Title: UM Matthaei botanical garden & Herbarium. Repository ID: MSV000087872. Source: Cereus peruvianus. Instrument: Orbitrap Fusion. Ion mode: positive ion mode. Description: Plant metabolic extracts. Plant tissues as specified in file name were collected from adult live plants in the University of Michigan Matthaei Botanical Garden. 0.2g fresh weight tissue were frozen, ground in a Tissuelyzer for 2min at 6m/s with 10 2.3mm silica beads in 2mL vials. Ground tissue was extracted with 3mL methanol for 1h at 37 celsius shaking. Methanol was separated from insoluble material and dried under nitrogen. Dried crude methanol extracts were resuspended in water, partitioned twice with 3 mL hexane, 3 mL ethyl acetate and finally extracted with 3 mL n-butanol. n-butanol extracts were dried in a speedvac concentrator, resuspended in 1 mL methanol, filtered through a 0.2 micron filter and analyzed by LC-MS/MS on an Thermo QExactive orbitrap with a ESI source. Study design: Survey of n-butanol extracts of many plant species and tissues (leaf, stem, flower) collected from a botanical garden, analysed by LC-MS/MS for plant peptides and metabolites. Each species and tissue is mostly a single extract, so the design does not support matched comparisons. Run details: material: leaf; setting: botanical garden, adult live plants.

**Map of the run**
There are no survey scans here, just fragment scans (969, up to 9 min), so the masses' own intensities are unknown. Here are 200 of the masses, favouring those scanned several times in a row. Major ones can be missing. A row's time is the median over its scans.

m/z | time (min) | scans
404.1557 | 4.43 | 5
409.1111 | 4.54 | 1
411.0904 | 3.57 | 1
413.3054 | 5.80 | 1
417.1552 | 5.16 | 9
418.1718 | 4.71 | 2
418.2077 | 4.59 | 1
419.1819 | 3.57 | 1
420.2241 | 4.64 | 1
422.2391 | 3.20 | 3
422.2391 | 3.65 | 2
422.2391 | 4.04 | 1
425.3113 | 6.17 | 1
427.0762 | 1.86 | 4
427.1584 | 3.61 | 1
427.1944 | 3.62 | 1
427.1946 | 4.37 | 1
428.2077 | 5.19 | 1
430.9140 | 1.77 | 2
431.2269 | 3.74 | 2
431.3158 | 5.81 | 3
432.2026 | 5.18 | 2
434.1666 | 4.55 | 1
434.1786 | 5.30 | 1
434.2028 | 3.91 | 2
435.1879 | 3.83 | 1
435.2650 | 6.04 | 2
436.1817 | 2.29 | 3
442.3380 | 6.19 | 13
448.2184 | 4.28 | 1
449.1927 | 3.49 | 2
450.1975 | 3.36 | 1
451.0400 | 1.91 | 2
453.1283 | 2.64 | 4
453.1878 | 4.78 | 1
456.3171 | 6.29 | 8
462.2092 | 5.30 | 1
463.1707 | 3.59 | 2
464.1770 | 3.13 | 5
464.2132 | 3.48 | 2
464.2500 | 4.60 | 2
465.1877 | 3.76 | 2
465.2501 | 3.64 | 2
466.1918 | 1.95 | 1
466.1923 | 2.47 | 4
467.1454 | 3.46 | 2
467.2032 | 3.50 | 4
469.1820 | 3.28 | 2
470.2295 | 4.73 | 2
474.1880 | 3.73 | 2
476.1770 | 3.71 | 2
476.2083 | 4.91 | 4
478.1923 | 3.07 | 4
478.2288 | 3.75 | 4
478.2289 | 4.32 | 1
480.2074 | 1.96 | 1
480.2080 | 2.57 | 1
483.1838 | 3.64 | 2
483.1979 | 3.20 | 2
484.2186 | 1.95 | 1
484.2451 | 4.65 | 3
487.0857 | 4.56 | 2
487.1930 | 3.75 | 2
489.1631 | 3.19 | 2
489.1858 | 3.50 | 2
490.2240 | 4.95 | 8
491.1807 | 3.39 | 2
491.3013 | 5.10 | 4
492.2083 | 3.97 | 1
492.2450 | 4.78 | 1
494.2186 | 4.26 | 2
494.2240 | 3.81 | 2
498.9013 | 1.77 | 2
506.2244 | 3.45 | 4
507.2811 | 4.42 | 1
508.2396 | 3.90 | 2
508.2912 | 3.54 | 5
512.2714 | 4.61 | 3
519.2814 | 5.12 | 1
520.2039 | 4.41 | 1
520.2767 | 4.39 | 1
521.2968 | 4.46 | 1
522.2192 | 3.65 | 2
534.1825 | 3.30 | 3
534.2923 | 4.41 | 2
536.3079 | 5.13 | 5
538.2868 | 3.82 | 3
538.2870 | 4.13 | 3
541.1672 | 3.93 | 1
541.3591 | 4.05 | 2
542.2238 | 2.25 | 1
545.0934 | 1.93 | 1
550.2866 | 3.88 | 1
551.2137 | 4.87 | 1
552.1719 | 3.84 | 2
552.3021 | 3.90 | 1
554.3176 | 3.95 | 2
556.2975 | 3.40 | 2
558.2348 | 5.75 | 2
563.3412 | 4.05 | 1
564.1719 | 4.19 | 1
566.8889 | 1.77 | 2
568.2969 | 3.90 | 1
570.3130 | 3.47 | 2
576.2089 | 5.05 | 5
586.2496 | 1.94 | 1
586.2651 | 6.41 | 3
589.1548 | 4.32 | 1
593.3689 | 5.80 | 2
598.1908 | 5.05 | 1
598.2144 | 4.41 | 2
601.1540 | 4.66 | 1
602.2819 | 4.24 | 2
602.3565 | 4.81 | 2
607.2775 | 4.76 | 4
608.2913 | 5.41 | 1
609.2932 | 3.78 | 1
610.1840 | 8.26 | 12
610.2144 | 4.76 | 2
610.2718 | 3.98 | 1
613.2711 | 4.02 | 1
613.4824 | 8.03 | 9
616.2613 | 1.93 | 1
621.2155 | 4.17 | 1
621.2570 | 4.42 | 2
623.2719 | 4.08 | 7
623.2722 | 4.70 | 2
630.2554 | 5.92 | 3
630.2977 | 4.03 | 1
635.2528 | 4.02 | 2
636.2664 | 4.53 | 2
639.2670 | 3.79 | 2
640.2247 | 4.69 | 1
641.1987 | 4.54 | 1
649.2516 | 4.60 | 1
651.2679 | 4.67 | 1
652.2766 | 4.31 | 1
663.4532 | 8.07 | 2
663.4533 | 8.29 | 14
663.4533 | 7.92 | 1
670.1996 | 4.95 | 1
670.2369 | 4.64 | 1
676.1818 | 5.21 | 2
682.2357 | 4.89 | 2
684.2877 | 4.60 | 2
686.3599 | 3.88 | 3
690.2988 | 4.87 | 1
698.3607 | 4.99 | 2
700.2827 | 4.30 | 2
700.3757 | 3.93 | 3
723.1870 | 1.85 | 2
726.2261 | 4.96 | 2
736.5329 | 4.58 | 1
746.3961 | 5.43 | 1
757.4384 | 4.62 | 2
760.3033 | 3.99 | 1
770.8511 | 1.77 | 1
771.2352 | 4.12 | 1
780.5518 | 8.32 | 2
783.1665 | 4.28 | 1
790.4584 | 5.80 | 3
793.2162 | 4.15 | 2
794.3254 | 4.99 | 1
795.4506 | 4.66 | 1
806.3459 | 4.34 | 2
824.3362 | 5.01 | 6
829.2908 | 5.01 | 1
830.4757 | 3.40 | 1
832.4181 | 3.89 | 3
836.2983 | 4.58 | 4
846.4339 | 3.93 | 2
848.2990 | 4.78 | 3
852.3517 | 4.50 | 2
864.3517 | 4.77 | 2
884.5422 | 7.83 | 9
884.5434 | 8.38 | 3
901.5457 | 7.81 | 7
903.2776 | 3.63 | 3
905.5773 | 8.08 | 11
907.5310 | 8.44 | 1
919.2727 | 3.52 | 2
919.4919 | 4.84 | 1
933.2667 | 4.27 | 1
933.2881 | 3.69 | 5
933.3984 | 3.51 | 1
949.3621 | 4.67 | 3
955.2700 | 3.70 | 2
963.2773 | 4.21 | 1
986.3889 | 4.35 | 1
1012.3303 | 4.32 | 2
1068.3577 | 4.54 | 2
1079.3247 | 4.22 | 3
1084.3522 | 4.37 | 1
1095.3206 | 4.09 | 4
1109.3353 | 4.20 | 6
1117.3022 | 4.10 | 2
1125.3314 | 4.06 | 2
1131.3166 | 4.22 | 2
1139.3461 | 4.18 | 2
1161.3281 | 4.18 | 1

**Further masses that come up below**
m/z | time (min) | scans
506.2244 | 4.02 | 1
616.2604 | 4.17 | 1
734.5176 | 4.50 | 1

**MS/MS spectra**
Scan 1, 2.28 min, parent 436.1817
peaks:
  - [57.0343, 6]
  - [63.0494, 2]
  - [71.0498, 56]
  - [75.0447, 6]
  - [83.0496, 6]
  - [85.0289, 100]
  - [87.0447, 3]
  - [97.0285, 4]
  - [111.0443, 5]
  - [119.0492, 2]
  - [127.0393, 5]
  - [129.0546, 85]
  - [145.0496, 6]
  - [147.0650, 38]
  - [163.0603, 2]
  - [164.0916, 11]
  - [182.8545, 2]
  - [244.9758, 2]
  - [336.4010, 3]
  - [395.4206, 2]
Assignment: [M+NH4]+ of C18H26O11; a weak lead is CC1OC(OCC2OC(Oc3ccc(O)cc3)C(O)C(O)C2O)C(O)C(O)C1O or something close to it.
Annotated peaks:
- 164.0916 C6H14NO4+
- 147.0650 C6H11O4+
- 145.0496 C6H9O4+
- 129.0546 C6H9O3+
- 127.0393 C6H7O3+
- 111.0443 C6H7O2+
- 97.0285 C5H5O2+
- 85.0289 C4H5O2+
- 83.0496 C5H7O+
- 75.0447 C3H7O2+
- 71.0498 C4H7O+
- 57.0343 C3H5O+
Ranked candidates for C18H26O11 [M+NH4]+:
- CC1OC(OCC2OC(Oc3ccc(O)cc3)C(O)C(O)C2O)C(O)C(O)C1O: 0.21
- something else: 0.79

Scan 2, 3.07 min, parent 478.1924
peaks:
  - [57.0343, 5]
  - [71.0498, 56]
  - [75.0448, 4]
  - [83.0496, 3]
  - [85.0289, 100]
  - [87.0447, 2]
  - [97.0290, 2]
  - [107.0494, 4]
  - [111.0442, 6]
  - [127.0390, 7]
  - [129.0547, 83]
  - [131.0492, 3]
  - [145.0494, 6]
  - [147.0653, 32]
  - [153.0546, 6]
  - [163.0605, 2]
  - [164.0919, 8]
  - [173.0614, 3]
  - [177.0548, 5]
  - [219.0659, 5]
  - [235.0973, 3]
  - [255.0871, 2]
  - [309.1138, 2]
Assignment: [M+NH4]+ of C20H28O12; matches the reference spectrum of C1(O)C(OC2C(Oc3ccccc3C(=O)OC)OC(CO)C(O)C2O)OC(C)C(O)C1O. Stereochemistry is not determined. Compound class: Organic oxygen compounds / Organooxygen compounds.
Annotated peaks:
- 255.0871 C12H15O6+
- 164.0919 C6H14NO4+
- 153.0546 C8H9O3+
- 147.0653 C6H11O4+
- 145.0494 C6H9O4+
- 129.0547 C6H9O3+
- 127.0390 C6H7O3+
- 111.0442 C6H7O2+
- 97.0290 C5H5O2+
- 87.0447 C4H7O2+
- 85.0289 C4H5O2+
- 83.0496 C5H7O+
- 75.0448 C3H7O2+
- 71.0498 C4H7O+
- 57.0343 C3H5O+

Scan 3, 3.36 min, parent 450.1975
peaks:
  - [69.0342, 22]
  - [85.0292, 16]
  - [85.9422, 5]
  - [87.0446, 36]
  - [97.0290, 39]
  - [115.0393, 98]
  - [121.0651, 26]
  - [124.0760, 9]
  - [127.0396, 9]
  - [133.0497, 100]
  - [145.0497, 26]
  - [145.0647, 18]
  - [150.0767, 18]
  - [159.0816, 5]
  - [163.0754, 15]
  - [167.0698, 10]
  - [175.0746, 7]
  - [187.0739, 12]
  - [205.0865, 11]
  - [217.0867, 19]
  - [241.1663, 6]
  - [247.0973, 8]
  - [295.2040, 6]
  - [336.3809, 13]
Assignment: osmanthuside H, OCC1(O)COC(OCC2OC(OCCc3ccc(O)cc3)C(O)C(O)C2O)C1O or a close isomer (C19H28O11, [M+NH4]+). Class: Phenols.
Annotated peaks:
- 247.0973 C14H15O4+
- 217.0867 C13H13O3+
- 205.0865 C12H13O3+
- 175.0746 C11H11O2+
- 167.0698 C9H11O3+
- 163.0754 C10H11O2+
- 150.0767 C5H12NO4+
- 145.0647 C10H9O+
- 145.0497 C6H9O4+
- 133.0497 C5H9O4+
- 127.0396 C6H7O3+
- 121.0651 C8H9O+
- 115.0393 C5H7O3+
- 97.0290 C5H5O2+
- 87.0446 C4H7O2+
- 85.0292 C4H5O2+
- 69.0342 C4H5O+

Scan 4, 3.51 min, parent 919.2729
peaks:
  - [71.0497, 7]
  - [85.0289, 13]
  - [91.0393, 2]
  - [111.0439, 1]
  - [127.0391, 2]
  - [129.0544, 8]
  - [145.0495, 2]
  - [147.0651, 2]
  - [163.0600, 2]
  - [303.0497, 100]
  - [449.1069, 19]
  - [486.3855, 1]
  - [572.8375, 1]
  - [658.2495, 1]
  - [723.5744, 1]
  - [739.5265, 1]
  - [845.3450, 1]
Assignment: [M+H]+ of C39H50O25; a weak lead is CC1OC(OCC2OC(OC3C(Oc4c(-c5ccc(O)c(O)c5)oc5cc(OC6OC(C)C(O)C(O)C6O)cc(O)c5c4=O)OC(CO)C(O)C3O)C(O)C(O)C2O)C(O)C(O)C1O or something close to it. Class: Flavonoids.
Annotated peaks:
- 449.1069 C21H21O11+
- 303.0497 C15H11O7+
- 129.0544 C6H9O3+
- 85.0289 C4H5O2+
- 71.0497 C4H7O+
Ranked candidates for C39H50O25 [M+H]+:
- CC1OC(OCC2OC(OC3C(Oc4c(-c5ccc(O)c(O)c5)oc5cc(OC6OC(C)C(O)C(O)C6O)cc(O)c5c4=O)OC(CO)C(O)C3O)C(O)C(O)C2O)C(O)C(O)C1O: 0.14
- CC1OC(OCC2OC(Oc3c(-c4ccc(O)c(O)c4)oc4cc(OC5OC(C)C(O)C(O)C5O)cc(O)c4c3=O)C(OC3OC(CO)C(O)C(O)C3O)C(O)C2O)C(O)C(O)C1O: 0.05
- Quercetin 3-(glucosyl-(1->4)-rhamnoside) 7-rutinoside, CC1OC(OCC2OC(Oc3cc(O)c4c(=O)c(OC5OC(C)C(OC6OC(CO)C(O)C(O)C6O)C(O)C5O)c(-c5ccc(O)c(O)c5)oc4c3)C(O)C(O)C2O)C(O)C(O)C1O: 0.05
- CC1OC(Oc2cc(O)c3c(=O)c(OC4OC(COC5OC(C)C(O)C(OC6OC(CO)C(O)C(O)C6O)C5O)C(O)C(O)C4O)c(-c4ccc(O)c(O)c4)oc3c2)C(O)C(O)C1O (in silico): 0.05
- CC1OC(Oc2cc(O)c3c(=O)c(OC4OC(COC5OC(CO)C(O)C(O)C5O)C(O)C(O)C4OC4OC(C)C(O)C(O)C4O)c(-c4ccc(O)c(O)c4)oc3c2)C(O)C(O)C1O (in silico): 0.05
- something else: 0.66

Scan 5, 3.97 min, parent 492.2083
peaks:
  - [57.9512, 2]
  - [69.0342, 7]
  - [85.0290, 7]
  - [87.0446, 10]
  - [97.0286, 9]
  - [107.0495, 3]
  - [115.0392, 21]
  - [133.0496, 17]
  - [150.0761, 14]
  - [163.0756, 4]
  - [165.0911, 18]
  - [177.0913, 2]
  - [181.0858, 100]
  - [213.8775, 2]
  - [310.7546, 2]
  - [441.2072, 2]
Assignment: [M+NH4]+ of C21H30O12; a weak lead is C=CCc1cc(OC)c(O)c(OC2OC(COC3OCC(O)(CO)C3O)C(O)C(O)C2O)c1 or something close to it.
Annotated peaks:
- 181.0858 C10H13O3+
- 165.0911 C10H13O2+
- 150.0761 C5H12NO4+
- 133.0496 C5H9O4+
- 115.0392 C5H7O3+
- 97.0286 C5H5O2+
- 87.0446 C4H7O2+
- 85.0290 C4H5O2+
- 69.0342 C4H5O+

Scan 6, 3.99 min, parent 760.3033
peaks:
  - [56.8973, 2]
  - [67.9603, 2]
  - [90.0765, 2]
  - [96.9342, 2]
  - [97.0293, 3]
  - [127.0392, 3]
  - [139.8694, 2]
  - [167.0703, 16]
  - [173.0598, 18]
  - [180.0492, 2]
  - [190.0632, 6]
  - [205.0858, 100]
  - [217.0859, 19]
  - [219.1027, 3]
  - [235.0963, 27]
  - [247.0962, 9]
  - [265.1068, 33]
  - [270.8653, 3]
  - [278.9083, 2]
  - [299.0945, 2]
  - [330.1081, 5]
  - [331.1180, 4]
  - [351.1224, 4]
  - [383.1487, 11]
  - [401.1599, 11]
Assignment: Eleutheroside E, C34H46O18, [M+NH4]+, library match (level 2). SMILES COc1cc(C2OCC3C(c4cc(OC)c(OC5OC(CO)C(O)C(O)C5O)c(OC)c4)OCC23)cc(OC)c1OC1OC(CO)C(O)C(O)C1O Isomers are not excluded.
Annotated peaks:
- 401.1599 C22H25O7+
- 383.1487 C22H23O6+
- 351.1224 C21H19O5+
- 331.1180 C18H19O6+
- 265.1068 C14H17O5+
- 247.0962 C14H15O4+
- 235.0963 C13H15O4+
- 219.1027 C13H15O3+
- 217.0859 C13H13O3+
- 205.0858 C12H13O3+
- 173.0598 C11H9O2+
- 167.0703 C9H11O3+

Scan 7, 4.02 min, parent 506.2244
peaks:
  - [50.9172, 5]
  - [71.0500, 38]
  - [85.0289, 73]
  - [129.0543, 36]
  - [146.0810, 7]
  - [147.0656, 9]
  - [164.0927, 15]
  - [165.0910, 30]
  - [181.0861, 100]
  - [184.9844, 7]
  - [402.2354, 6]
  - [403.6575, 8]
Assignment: [M+NH4]+ of C22H32O12; a weak lead is C=CCc1cc(OC)c(O)c(OC2OC(COC3OC(C)C(O)C(O)C3O)C(O)C(O)C2O)c1 or something close to it. Class: Organooxygen compounds.
Annotated peaks:
- 181.0861 C10H13O3+
- 165.0910 C10H13O2+
- 164.0927 C6H14NO4+
- 147.0656 C6H11O4+
- 129.0543 C6H9O3+
- 85.0289 C4H5O2+
- 71.0500 C4H7O+
Ranked candidates for C22H32O12 [M+NH4]+:
- C=CCc1cc(OC)c(O)c(OC2OC(COC3OC(C)C(O)C(O)C3O)C(O)C(O)C2O)c1: 0.16
- COc1cc(C=CCO)ccc1OC1OC(COC2OC(C)C(O)C(O)C2O)C(O)C(O)C1O: 0.03
- something else: 0.81

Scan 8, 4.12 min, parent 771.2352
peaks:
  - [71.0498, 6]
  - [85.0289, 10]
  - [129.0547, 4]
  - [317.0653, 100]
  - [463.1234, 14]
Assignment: [M+H]+ of C34H42O20; a weak lead is COc1cc(-c2oc3cc(OC4OC(COC5OC(C)C(O)C(O)C5O)C(O)C(O)C4O)cc(O)c3c(=O)c2OC2OC(C)C(O)C(O)C2O)ccc1O or something close to it.
Annotated peaks:
- 463.1234 C22H23O11+
- 317.0653 C16H13O7+
- 85.0289 C4H5O2+
- 71.0498 C4H7O+

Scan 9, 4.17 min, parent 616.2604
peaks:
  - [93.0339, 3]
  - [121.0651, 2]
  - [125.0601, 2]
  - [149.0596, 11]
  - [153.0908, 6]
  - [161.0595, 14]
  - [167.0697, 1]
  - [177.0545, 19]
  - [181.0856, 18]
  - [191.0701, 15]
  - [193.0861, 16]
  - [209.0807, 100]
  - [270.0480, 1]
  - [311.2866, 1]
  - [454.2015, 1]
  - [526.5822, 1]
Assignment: [M+NH4]+ of C28H38O14; a weak lead is COc1cc(C=CCO)cc(OC)c1OC(CO)C(O)c1cc(OC)c(OC2OC(CO)C(O)C(O)C2O)c(OC)c1 or something close to it. Class: Lignan glycosides.
Annotated peaks:
- 209.0807 C11H13O4+
- 193.0861 C11H13O3+
- 191.0701 C11H11O3+
- 181.0856 C10H13O3+
- 177.0545 C10H9O3+
- 161.0595 C10H9O2+
- 153.0908 C9H13O2+
- 149.0596 C9H9O2+
Ranked candidates for C28H38O14 [M+NH4]+:
- COc1cc(C=CCO)cc(OC)c1OC(CO)C(O)c1cc(OC)c(OC2OC(CO)C(O)C(O)C2O)c(OC)c1: 0.11
- COc1cc(C(O)C(COC2OC(CO)C(O)C(O)C2O)Oc2c(OC)cc(C=CCO)cc2OC)cc(OC)c1O: 0.09
- COc1cc(C(O)C(CO)Oc2c(OC)cc(C=CCOC3OC(CO)C(O)C(O)C3O)cc2OC)cc(OC)c1O: 0.04
- COc1cc(C(O)C(COC2C(O)OC(CO)C(O)C2O)Oc2c(OC)cc(C=CCO)cc2OC)cc(OC)c1O: 0.03
- something else: 0.73

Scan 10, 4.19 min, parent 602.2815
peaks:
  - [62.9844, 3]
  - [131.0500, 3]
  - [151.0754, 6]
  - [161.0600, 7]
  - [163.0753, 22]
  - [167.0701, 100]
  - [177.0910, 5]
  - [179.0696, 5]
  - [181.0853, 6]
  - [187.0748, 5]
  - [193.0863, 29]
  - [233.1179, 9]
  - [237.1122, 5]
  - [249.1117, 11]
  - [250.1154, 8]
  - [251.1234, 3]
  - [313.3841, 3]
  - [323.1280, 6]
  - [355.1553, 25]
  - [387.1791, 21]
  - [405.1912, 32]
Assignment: [M+NH4]+ of C28H40O13; a weak lead is COc1cc(CC(CO)C(COC2OC(CO)C(O)C(O)C2O)Cc2cc(OC)c(O)c(OC)c2)cc(OC)c1O or something close to it. Class: Lignan glycosides.
Annotated peaks:
- 405.1912 C22H29O7+
- 323.1280 C20H19O4+
- 249.1117 C14H17O4+
- 237.1122 C13H17O4+
- 233.1179 C14H17O3+
- 193.0863 C11H13O3+
- 187.0748 C12H11O2+
- 181.0853 C10H13O3+
- 179.0696 C10H11O3+
- 177.0910 C11H13O2+
- 167.0701 C9H11O3+
- 163.0753 C10H11O2+
- 161.0600 C10H9O2+
- 151.0754 C9H11O2+
Ranked candidates for C28H40O13 [M+NH4]+:
- COc1cc(CC(CO)C(COC2OC(CO)C(O)C(O)C2O)Cc2cc(OC)c(O)c(OC)c2)cc(OC)c1O: 0.23
- COCC(Cc1cc(OC)c(O)c(OC)c1)C(COC1OC(CO)C(O)C(O)C1O)Cc1cc(O)c(O)c(OC)c1: 0.04
- COc1cc(CC(CO)C(CO)Cc2cc(OC)c(OC3OC(CO)C(O)C(O)C3O)c(OC)c2)cc(OC)c1O: 0.03
- something else: 0.70

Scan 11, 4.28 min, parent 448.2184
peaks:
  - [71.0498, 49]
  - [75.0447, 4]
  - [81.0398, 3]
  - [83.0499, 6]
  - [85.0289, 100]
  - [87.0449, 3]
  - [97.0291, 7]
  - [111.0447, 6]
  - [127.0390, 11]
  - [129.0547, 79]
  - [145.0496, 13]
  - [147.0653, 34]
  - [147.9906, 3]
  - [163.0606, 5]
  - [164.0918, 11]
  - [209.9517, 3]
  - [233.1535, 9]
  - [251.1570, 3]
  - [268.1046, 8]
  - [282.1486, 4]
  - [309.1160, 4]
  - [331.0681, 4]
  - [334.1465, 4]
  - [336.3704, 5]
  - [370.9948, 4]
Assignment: [M+NH4]+ of C20H30O10; a weak lead is CC1OC(OC2C(O)C(CO)OC(OCCc3ccccc3)C2O)C(O)C(O)C1O or something close to it.
Annotated peaks:
- 233.1535 C15H21O2+
- 164.0918 C6H14NO4+
- 163.0606 C6H11O5+
- 147.0653 C6H11O4+
- 145.0496 C6H9O4+
- 129.0547 C6H9O3+
- 127.0390 C6H7O3+
- 111.0447 C6H7O2+
- 97.0291 C5H5O2+
- 85.0289 C4H5O2+
- 83.0499 C5H7O+
- 75.0447 C3H7O2+
- 71.0498 C4H7O+

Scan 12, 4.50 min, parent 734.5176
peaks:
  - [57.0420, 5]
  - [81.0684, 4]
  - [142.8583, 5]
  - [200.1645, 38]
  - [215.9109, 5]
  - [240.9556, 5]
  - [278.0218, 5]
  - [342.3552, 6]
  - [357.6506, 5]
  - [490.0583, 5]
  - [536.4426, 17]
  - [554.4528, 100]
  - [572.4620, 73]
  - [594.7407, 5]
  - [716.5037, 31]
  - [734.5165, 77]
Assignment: Tentatively the lipid HexCer 34:3;O3 (C40H73NO9, [M+Na]+).
Annotated peaks:
- 734.5165 C40H73NNaO9+ (precursor)
- 536.4426 C34H59NNaO2+
- 200.1645 C11H22NO2+

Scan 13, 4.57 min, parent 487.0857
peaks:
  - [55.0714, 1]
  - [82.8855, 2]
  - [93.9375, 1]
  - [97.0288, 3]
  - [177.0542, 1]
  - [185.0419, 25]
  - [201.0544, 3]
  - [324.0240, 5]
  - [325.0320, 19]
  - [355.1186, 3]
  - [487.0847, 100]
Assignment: [M+Na]+ of C21H20O12; a weak lead is Hyperoside, O=c1c(OC2OC(CO)C(O)C(O)C2O)c(-c2ccc(O)c(O)c2)oc2cc(O)cc(O)c12 or something close to it. Class: Flavonoids.
Annotated peaks:
- 487.0847 C21H20NaO12+ (precursor)
- 325.0320 C15H10NaO7+
- 324.0240 C15H9NaO7+•
- 201.0544 C12H9O3+
- 185.0419 C6H10NaO5+
- 177.0542 C10H9O3+
- 97.0288 C5H5O2+

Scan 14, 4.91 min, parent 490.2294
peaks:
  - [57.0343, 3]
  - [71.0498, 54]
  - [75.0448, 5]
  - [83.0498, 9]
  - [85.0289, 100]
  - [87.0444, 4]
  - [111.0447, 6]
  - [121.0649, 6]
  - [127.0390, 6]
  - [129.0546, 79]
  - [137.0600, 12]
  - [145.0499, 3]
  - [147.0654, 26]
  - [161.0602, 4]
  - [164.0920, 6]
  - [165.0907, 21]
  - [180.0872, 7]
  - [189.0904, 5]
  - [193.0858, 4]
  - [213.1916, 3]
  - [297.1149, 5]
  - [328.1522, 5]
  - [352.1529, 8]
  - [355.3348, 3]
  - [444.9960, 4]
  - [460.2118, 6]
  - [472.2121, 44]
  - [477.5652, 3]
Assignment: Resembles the [M+NH4]+ spectrum of Lusitanicoside (C=CCc1ccc(OC2OC(COC3OC(C)C(O)C(O)C3O)C(O)C(O)C2O)cc1, m/z 460.2177); the precursor differs by +CH2O. 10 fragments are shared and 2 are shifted. Ion C22H36NO11+, neutral C22H32O11. Treat the relationship as a lead only.
Annotated peaks:
- 193.0858 C11H13O3+
- 165.0907 C10H13O2+
- 164.0920 C6H14NO4+
- 147.0654 C6H11O4+
- 145.0499 C6H9O4+
- 129.0546 C6H9O3+
- 127.0390 C6H7O3+
- 111.0447 C6H7O2+
- 87.0444 C4H7O2+
- 85.0289 C4H5O2+
- 83.0498 C5H7O+
- 75.0448 C3H7O2+
- 71.0498 C4H7O+
- 57.0343 C3H5O+

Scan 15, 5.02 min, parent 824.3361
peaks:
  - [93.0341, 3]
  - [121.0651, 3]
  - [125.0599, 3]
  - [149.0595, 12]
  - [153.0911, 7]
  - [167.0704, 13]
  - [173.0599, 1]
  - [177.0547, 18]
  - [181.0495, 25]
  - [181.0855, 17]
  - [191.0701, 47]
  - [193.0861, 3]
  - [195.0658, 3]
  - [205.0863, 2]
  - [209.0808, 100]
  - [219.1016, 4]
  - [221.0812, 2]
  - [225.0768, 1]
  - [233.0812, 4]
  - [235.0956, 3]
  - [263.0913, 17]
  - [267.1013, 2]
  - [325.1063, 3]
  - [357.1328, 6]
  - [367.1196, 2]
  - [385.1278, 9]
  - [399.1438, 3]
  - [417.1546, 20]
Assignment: Ion C39H54NO18+, likely [M+NH4]+ of C39H50O18; structure open. Class: Lignan glycosides.
Annotated peaks:
- 417.1546 C22H25O8+
- 385.1278 C21H21O7+
- 357.1328 C20H21O6+
- 263.0913 C14H15O5+
- 233.0812 C13H13O4+
- 219.1016 C13H15O3+
- 209.0808 C11H13O4+
- 191.0701 C11H11O3+
- 181.0855 C10H13O3+
- 181.0495 C9H9O4+
- 177.0547 C10H9O3+
- 167.0704 C9H11O3+
- 153.0911 C9H13O2+
- 149.0595 C9H9O2+
Ranked candidates for C39H50O18 [M+NH4]+:
- COc1cc(C2OCC3C(c4cc(OC)c(OC(CO)C(O)c5cc(OC)c(OC6OC(CO)C(O)C(O)C6O)c(OC)c5)c(OC)c4)OCC23)cc(OC)c1O: 0.09
- COc1cc(C(O)C(CO)Oc2c(OC)cc(C3OCC4C(c5cc(OC)c(OC6OC(CO)C(O)C(O)C6O)c(OC)c5)OCC34)cc2OC)cc(OC)c1O: 0.07
- something else: 0.84

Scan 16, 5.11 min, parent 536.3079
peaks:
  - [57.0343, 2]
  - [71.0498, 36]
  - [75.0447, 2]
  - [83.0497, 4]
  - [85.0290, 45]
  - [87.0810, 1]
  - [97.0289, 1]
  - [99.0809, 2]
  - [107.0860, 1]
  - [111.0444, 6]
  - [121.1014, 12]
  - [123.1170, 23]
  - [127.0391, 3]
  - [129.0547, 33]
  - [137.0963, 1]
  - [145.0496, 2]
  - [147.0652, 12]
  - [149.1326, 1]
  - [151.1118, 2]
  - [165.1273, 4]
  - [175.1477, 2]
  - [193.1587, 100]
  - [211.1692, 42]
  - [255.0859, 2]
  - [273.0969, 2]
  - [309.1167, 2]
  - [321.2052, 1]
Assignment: Ion C25H46NO11+, likely [M+NH4]+ of C25H42O11; structure open.
Annotated peaks:
- 211.1692 C13H23O2+
- 193.1587 C13H21O+
- 147.0652 C6H11O4+
- 129.0547 C6H9O3+
- 123.1170 C9H15+
- 121.1014 C9H13+
- 111.0444 C6H7O2+
- 85.0290 C4H5O2+
- 83.0497 C5H7O+
- 71.0498 C4H7O+

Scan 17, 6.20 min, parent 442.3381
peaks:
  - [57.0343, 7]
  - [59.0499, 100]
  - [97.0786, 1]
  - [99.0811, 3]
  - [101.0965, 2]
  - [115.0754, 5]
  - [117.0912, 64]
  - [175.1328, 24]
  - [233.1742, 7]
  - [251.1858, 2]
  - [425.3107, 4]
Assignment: Likely PPG (7), CC(O)COC(C)COC(C)COC(C)COC(C)COC(C)COC(C)CO (C21H44O8, [M+NH4]+). Class: Organooxygen compounds.
Annotated peaks:
- 233.1742 C12H25O4+
- 175.1328 C9H19O3+
- 117.0912 C6H13O2+
- 115.0754 C6H11O2+
- 59.0499 C3H7O+
- 57.0343 C3H5O+
Ranked candidates for C21H44O8 [M+NH4]+:
- PPG (7), CC(O)COC(C)COC(C)COC(C)COC(C)COC(C)COC(C)CO: 0.86
- CC(O)COCC(C)OCC(C)OCC(C)OCC(C)OCC(C)OCC(C)O: 0.03
- something else: 0.11

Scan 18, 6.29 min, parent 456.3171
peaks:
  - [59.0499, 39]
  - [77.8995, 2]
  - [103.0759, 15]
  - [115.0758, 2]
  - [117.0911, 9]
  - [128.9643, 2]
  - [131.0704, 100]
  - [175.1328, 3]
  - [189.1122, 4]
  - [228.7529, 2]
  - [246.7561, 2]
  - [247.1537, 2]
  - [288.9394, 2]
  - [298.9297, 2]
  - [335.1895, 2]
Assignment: Ion C21H46NO9+, likely [M+NH4]+ of C21H42O9; structure open. Class: Organooxygen compounds.
Annotated peaks:
- 131.0704 C6H11O3+
- 117.0911 C6H13O2+
- 103.0759 C5H11O2+
- 59.0499 C3H7O+
Ranked candidates for C21H42O9 [M+NH4]+:
- CC(O)COC(C)COC(C)COC(C)COC(C)COC(C)COC(C)C(=O)O (in silico): 0.15
- CC(O)COC(C)COC(C)COC(C)COC(C)COC(C)COCCC(=O)O: 0.05
- something else: 0.80

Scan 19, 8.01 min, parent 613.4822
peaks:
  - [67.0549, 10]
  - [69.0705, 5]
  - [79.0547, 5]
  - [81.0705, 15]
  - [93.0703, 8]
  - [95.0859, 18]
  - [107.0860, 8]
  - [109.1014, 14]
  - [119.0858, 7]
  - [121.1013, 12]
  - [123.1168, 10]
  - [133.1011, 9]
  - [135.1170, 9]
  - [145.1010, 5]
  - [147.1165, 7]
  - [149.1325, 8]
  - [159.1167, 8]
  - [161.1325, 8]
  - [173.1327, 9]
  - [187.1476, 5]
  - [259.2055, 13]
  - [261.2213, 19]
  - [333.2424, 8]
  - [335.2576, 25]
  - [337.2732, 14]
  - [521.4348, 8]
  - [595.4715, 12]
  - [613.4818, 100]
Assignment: Ion C39H65O5+, likely [M+H]+ of C39H64O5; structure open. Class: Glycerolipids.
Annotated peaks:
- 613.4818 C39H65O5+ (precursor)
- 595.4715 C39H63O4+
- 521.4348 C36H57O2+
- 337.2732 C21H37O3+
- 335.2576 C21H35O3+
- 333.2424 C21H33O3+
- 261.2213 C18H29O+
- 259.2055 C18H27O+
- 187.1476 C14H19+
- 173.1327 C13H17+
- 161.1325 C12H17+
- 159.1167 C12H15+
- 149.1325 C11H17+
- 147.1165 C11H15+
- 145.1010 C11H13+
- 135.1170 C10H15+
- 133.1011 C10H13+
- 123.1168 C9H15+
- 121.1013 C9H13+
- 119.0858 C9H11+
- 109.1014 C8H13+
- 107.0860 C8H11+
- 95.0859 C7H11+
- 93.0703 C7H9+
- 81.0705 C6H9+
- 79.0547 C6H7+
- 69.0705 C5H9+
- 67.0549 C5H7+

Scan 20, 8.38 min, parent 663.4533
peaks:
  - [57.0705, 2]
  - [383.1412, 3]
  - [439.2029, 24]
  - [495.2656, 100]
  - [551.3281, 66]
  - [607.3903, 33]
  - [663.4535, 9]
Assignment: Level 2: Tris(2,4-di-tert-butylphenyl)phosphate | C42H63O4P | [M+H]+ | C(C)(C)(C)c1cc(C(C)(C)C)ccc1OP(=O)(Oc1ccc(C(C)(C)C)cc1C(C)(C)C)Oc1ccc(C(C)(C)C)cc1C(C)(C)C. Class: Organic acids and derivatives > Organic phosphoric acids and derivatives.
Annotated peaks:
- 663.4535 C42H64O4P+ (precursor)
- 607.3903 C38H56O4P+
- 551.3281 C34H48O4P+
- 495.2656 C30H40O4P+
- 439.2029 C26H32O4P+
- 383.1412 C22H24O4P+

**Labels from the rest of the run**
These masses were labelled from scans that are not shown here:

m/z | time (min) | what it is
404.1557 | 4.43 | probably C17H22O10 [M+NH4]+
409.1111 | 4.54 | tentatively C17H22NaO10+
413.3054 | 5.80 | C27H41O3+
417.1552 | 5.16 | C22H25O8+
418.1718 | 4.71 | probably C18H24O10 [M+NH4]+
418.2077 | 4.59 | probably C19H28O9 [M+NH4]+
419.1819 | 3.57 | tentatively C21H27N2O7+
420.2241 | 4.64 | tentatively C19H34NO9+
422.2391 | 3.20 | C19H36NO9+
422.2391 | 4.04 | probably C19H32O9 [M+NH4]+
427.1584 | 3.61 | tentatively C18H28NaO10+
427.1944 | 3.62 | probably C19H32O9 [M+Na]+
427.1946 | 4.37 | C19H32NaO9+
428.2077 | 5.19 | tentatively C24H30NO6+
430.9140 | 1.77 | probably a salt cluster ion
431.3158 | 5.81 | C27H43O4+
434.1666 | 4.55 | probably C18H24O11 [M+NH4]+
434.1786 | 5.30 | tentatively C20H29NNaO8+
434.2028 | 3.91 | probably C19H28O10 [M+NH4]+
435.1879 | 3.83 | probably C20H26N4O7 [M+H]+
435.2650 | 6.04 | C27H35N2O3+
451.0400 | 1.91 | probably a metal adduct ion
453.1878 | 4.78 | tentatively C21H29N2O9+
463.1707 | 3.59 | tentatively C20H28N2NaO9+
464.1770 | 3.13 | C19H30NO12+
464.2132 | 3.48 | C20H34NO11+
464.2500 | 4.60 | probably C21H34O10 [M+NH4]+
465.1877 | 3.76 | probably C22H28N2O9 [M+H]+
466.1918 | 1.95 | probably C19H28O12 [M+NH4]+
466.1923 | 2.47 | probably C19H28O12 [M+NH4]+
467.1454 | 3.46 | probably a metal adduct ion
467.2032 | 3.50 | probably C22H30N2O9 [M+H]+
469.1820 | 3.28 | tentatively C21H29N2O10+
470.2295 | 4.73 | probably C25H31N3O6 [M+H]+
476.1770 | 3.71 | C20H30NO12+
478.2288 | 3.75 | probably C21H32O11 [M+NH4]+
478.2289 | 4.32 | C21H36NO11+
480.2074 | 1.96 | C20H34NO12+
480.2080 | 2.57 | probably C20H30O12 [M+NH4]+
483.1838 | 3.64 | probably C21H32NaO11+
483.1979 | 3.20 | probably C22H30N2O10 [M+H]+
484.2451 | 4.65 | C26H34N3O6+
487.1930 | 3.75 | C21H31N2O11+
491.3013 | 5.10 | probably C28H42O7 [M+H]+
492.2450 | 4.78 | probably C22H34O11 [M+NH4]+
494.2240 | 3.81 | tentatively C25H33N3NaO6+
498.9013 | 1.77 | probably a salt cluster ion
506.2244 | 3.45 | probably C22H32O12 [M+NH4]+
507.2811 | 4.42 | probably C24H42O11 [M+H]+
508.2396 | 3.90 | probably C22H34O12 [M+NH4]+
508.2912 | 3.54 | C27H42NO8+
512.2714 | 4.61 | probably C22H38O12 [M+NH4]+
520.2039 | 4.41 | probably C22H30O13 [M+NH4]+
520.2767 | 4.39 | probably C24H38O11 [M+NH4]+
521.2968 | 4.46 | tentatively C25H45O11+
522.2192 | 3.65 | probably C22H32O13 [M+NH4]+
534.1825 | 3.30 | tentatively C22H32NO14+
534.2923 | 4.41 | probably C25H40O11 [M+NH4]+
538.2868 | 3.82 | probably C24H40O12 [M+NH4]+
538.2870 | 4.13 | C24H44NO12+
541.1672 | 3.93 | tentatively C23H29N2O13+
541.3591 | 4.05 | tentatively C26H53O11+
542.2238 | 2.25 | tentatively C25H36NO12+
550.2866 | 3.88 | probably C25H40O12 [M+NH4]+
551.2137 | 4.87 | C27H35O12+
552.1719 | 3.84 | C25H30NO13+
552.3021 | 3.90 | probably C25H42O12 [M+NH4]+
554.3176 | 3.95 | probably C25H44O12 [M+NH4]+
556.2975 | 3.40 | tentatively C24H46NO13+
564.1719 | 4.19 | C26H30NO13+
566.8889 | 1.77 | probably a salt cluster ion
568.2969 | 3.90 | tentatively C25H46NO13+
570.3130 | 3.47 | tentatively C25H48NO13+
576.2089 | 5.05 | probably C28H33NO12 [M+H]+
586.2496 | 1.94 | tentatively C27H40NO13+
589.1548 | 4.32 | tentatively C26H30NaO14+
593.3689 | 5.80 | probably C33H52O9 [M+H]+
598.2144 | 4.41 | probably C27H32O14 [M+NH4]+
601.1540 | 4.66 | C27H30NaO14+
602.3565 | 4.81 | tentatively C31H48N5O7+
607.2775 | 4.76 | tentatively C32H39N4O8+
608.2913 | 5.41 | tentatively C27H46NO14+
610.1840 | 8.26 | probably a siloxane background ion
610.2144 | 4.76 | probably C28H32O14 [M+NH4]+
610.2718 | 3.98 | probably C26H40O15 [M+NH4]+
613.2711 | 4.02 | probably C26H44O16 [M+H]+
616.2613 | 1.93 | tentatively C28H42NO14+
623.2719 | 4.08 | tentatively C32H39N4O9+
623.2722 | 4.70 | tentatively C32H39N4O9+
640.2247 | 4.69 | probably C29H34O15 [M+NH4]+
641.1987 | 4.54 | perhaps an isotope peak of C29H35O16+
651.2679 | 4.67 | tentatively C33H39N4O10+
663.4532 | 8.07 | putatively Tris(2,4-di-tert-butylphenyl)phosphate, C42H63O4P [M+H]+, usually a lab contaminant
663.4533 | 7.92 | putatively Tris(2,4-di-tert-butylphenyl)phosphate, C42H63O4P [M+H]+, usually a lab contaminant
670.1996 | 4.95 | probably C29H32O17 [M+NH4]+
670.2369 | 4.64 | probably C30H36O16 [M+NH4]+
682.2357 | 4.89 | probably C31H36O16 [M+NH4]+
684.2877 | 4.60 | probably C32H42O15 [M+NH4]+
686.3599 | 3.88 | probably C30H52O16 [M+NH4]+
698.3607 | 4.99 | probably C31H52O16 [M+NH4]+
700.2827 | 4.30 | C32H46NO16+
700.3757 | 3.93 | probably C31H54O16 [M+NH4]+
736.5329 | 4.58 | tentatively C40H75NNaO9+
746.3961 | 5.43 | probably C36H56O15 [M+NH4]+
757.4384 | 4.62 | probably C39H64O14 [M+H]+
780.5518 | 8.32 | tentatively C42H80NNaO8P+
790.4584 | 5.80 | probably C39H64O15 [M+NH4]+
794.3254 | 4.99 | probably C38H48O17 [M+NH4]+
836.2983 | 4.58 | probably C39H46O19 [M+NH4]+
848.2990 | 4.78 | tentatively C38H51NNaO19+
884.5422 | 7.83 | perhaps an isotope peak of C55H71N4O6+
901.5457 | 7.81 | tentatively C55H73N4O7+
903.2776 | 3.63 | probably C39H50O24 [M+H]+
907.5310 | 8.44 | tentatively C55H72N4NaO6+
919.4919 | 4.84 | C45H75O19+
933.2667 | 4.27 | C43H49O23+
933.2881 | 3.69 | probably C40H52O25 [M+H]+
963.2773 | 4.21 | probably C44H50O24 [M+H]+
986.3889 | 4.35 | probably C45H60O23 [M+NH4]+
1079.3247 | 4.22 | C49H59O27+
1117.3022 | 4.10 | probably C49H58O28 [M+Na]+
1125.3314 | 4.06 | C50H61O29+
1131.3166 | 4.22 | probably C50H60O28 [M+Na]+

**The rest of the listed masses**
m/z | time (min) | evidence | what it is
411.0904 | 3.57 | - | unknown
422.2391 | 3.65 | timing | probably [M+NH4]+ of the molecule that gives 427.1944 (C19H32O9)
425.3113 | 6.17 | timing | probably [M+H]+ of the molecule that gives 442.3380 (likely PPG (7)), usually a lab contaminant
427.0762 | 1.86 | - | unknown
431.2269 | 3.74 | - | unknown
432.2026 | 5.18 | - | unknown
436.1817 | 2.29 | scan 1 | tentatively CC1OC(OCC2OC(Oc3ccc(O)cc3)C(O)C(O)C2O)C(O)C(O)C1O or an isomer, C18H26O11 [M+NH4]+
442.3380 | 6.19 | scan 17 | likely PPG (7), C21H44O8 [M+NH4]+, usually a lab contaminant
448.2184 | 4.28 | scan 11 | tentatively CC1OC(OC2C(O)C(CO)OC(OCCc3ccccc3)C2O)C(O)C(O)C1O or an isomer, C20H30O10 [M+NH4]+
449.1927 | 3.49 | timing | probably [M+H-H2O]+ of the molecule that gives 467.2032 (C22H30N2O9)
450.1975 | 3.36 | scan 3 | osmanthuside H or an isomer, C19H28O11 [M+NH4]+
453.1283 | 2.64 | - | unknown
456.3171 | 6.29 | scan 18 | probably C21H42O9 [M+NH4]+
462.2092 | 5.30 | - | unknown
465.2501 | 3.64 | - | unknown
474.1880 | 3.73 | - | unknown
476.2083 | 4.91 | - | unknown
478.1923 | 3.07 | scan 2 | putatively COC(=O)c1ccccc1OC1OC(CO)C(O)C(O)C1OC1OC(C)C(O)C(O)C1O or an isomer, C20H28O12 [M+NH4]+
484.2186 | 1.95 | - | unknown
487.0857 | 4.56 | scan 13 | tentatively Hyperoside or an isomer, C21H20O12 [M+Na]+
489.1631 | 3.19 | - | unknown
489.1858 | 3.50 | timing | probably [M+Na]+ of the molecule that gives 467.2032 (C22H30N2O9)
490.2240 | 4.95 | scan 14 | probably C22H32O11 [M+NH4]+
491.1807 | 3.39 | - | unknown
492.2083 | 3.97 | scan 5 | tentatively C=CCc1cc(OC)c(O)c(OC2OC(COC3OCC(O)(CO)C3O)C(O)C(O)C2O)c1 or an isomer, C21H30O12 [M+NH4]+
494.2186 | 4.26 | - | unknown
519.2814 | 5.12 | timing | probably [M+H]+ of the molecule that gives 536.3079 (C25H42O11)
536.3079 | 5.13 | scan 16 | probably C25H42O11 [M+NH4]+
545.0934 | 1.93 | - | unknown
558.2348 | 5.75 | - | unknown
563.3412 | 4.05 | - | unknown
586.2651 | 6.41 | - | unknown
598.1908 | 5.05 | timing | probably [M+Na]+ of the molecule that gives 576.2089 (C28H33NO12)
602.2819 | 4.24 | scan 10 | tentatively COc1cc(CC(CO)C(COC2OC(CO)C(O)C(O)C2O)Cc2cc(OC)c(O)c(OC)c2)cc(OC)c1O or an isomer, C28H40O13 [M+NH4]+
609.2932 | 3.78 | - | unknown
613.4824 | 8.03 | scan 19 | probably C39H64O5 [M+H]+
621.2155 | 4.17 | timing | probably [M+Na]+ of the molecule that gives 616.2604 (C28H38O14)
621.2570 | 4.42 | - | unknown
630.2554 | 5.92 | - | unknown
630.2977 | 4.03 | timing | probably [M+NH4]+ of the molecule that gives 613.2711 (C26H44O16)
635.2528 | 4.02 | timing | probably [M+Na]+ of the molecule that gives 613.2711 (C26H44O16)
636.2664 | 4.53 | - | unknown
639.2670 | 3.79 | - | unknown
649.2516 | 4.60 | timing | probably [M+H-H2O]+ of the molecule that gives 684.2877 (C32H42O15)
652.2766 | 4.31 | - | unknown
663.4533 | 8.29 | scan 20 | putatively Tris(2,4-di-tert-butylphenyl)phosphate, C42H63O4P [M+H]+, usually a lab contaminant
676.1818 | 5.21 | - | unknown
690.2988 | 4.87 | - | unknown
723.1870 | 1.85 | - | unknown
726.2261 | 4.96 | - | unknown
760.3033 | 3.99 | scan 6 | putatively Eleutheroside E or an isomer, C34H46O18 [M+NH4]+
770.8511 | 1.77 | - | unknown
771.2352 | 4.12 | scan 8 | tentatively COc1cc(-c2oc3cc(OC4OC(COC5OC(C)C(O)C(O)C5O)C(O)C(O)C4O)cc(O)c3c(=O)c2OC2OC(C)C(O)C(O)C2O)ccc1O or an isomer, C34H42O20 [M+H]+
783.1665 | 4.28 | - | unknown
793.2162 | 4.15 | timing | probably [M+Na]+ of the molecule that gives 771.2352 (C34H42O20)
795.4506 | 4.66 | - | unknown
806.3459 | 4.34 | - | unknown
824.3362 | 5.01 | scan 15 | probably C39H50O18 [M+NH4]+
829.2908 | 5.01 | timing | probably [M+Na]+ of the molecule that gives 824.3362 (C39H50O18)
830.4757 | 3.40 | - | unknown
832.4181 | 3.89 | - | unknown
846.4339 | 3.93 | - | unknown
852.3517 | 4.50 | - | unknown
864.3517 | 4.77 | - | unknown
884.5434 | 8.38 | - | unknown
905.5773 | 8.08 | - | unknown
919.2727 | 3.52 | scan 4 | tentatively CC1OC(OCC2OC(OC3C(Oc4c(-c5ccc(O)c(O)c5)oc5cc(OC6OC(C)C(O)C(O)C6O)cc(O)c5c4=O)OC(CO)C(O)C3O)C(O)C(O)C2O)C(O)C(O)C1O or an isomer, C39H50O25 [M+H]+
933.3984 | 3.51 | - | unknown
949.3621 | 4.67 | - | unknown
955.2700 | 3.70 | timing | probably [M+Na]+ of the molecule that gives 933.2881 (C40H52O25)
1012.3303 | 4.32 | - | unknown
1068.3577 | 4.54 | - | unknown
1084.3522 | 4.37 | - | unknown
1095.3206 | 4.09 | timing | probably [M+H]+ of the molecule that gives 1117.3022 (C49H58O28)
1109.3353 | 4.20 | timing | probably [M+H]+ of the molecule that gives 1131.3166 (C50H60O28)
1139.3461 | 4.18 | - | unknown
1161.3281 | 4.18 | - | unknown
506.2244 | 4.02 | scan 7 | tentatively C=CCc1cc(OC)c(O)c(OC2OC(COC3OC(C)C(O)C(O)C3O)C(O)C(O)C2O)c1 or an isomer, C22H32O12 [M+NH4]+
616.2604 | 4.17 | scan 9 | tentatively COc1cc(C=CCO)cc(OC)c1OC(CO)C(O)c1cc(OC)c(OC2OC(CO)C(O)C(O)C2O)c(OC)c1 or an isomer, C28H38O14 [M+NH4]+
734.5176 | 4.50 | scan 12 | tentatively HexCer 34:3;O3, C40H73NO9 [M+Na]+

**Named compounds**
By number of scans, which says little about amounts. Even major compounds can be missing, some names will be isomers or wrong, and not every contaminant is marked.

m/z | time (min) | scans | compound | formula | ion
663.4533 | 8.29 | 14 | putatively Tris(2,4-di-tert-butylphenyl)phosphate, usually a lab contaminant | C42H63O4P | [M+H]+
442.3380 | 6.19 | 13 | likely PPG (7), usually a lab contaminant | C21H44O8 | [M+NH4]+
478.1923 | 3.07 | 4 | putatively COC(=O)c1ccccc1OC1OC(CO)C(O)C(O)C1OC1OC(C)C(O)C(O)C1O or an isomer | C20H28O12 | [M+NH4]+
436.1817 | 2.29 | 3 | tentatively CC1OC(OCC2OC(Oc3ccc(O)cc3)C(O)C(O)C2O)C(O)C(O)C1O or an isomer | C18H26O11 | [M+NH4]+
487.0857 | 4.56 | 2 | tentatively Hyperoside or an isomer | C21H20O12 | [M+Na]+
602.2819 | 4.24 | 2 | tentatively COc1cc(CC(CO)C(COC2OC(CO)C(O)C(O)C2O)Cc2cc(OC)c(O)c(OC)c2)cc(OC)c1O or an isomer | C28H40O13 | [M+NH4]+
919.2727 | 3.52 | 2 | tentatively CC1OC(OCC2OC(OC3C(Oc4c(-c5ccc(O)c(O)c5)oc5cc(OC6OC(C)C(O)C(O)C6O)cc(O)c5c4=O)OC(CO)C(O)C3O)C(O)C(O)C2O)C(O)C(O)C1O or an isomer | C39H50O25 | [M+H]+
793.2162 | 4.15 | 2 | tentatively COc1cc(-c2oc3cc(OC4OC(COC5OC(C)C(O)C(O)C5O)C(O)C(O)C4O)cc(O)c3c(=O)c2OC2OC(C)C(O)C(O)C2O)ccc1O or an isomer | C34H42O20 | probably [M+Na]+
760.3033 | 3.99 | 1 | putatively Eleutheroside E or an isomer | C34H46O18 | [M+NH4]+
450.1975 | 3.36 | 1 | osmanthuside H or an isomer | C19H28O11 | [M+NH4]+
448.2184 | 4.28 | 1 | tentatively CC1OC(OC2C(O)C(CO)OC(OCCc3ccccc3)C2O)C(O)C(O)C1O or an isomer | C20H30O10 | [M+NH4]+
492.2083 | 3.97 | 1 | tentatively C=CCc1cc(OC)c(O)c(OC2OC(COC3OCC(O)(CO)C3O)C(O)C(O)C2O)c1 or an isomer | C21H30O12 | [M+NH4]+
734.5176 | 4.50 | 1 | tentatively HexCer 34:3;O3 | C40H73NO9 | [M+Na]+
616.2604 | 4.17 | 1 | tentatively COc1cc(C=CCO)cc(OC)c1OC(CO)C(O)c1cc(OC)c(OC2OC(CO)C(O)C(O)C2O)c(OC)c1 or an isomer | C28H38O14 | [M+NH4]+
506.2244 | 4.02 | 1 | tentatively C=CCc1cc(OC)c(O)c(OC2OC(COC3OC(C)C(O)C(O)C3O)C(O)C(O)C2O)c1 or an isomer | C22H32O12 | [M+NH4]+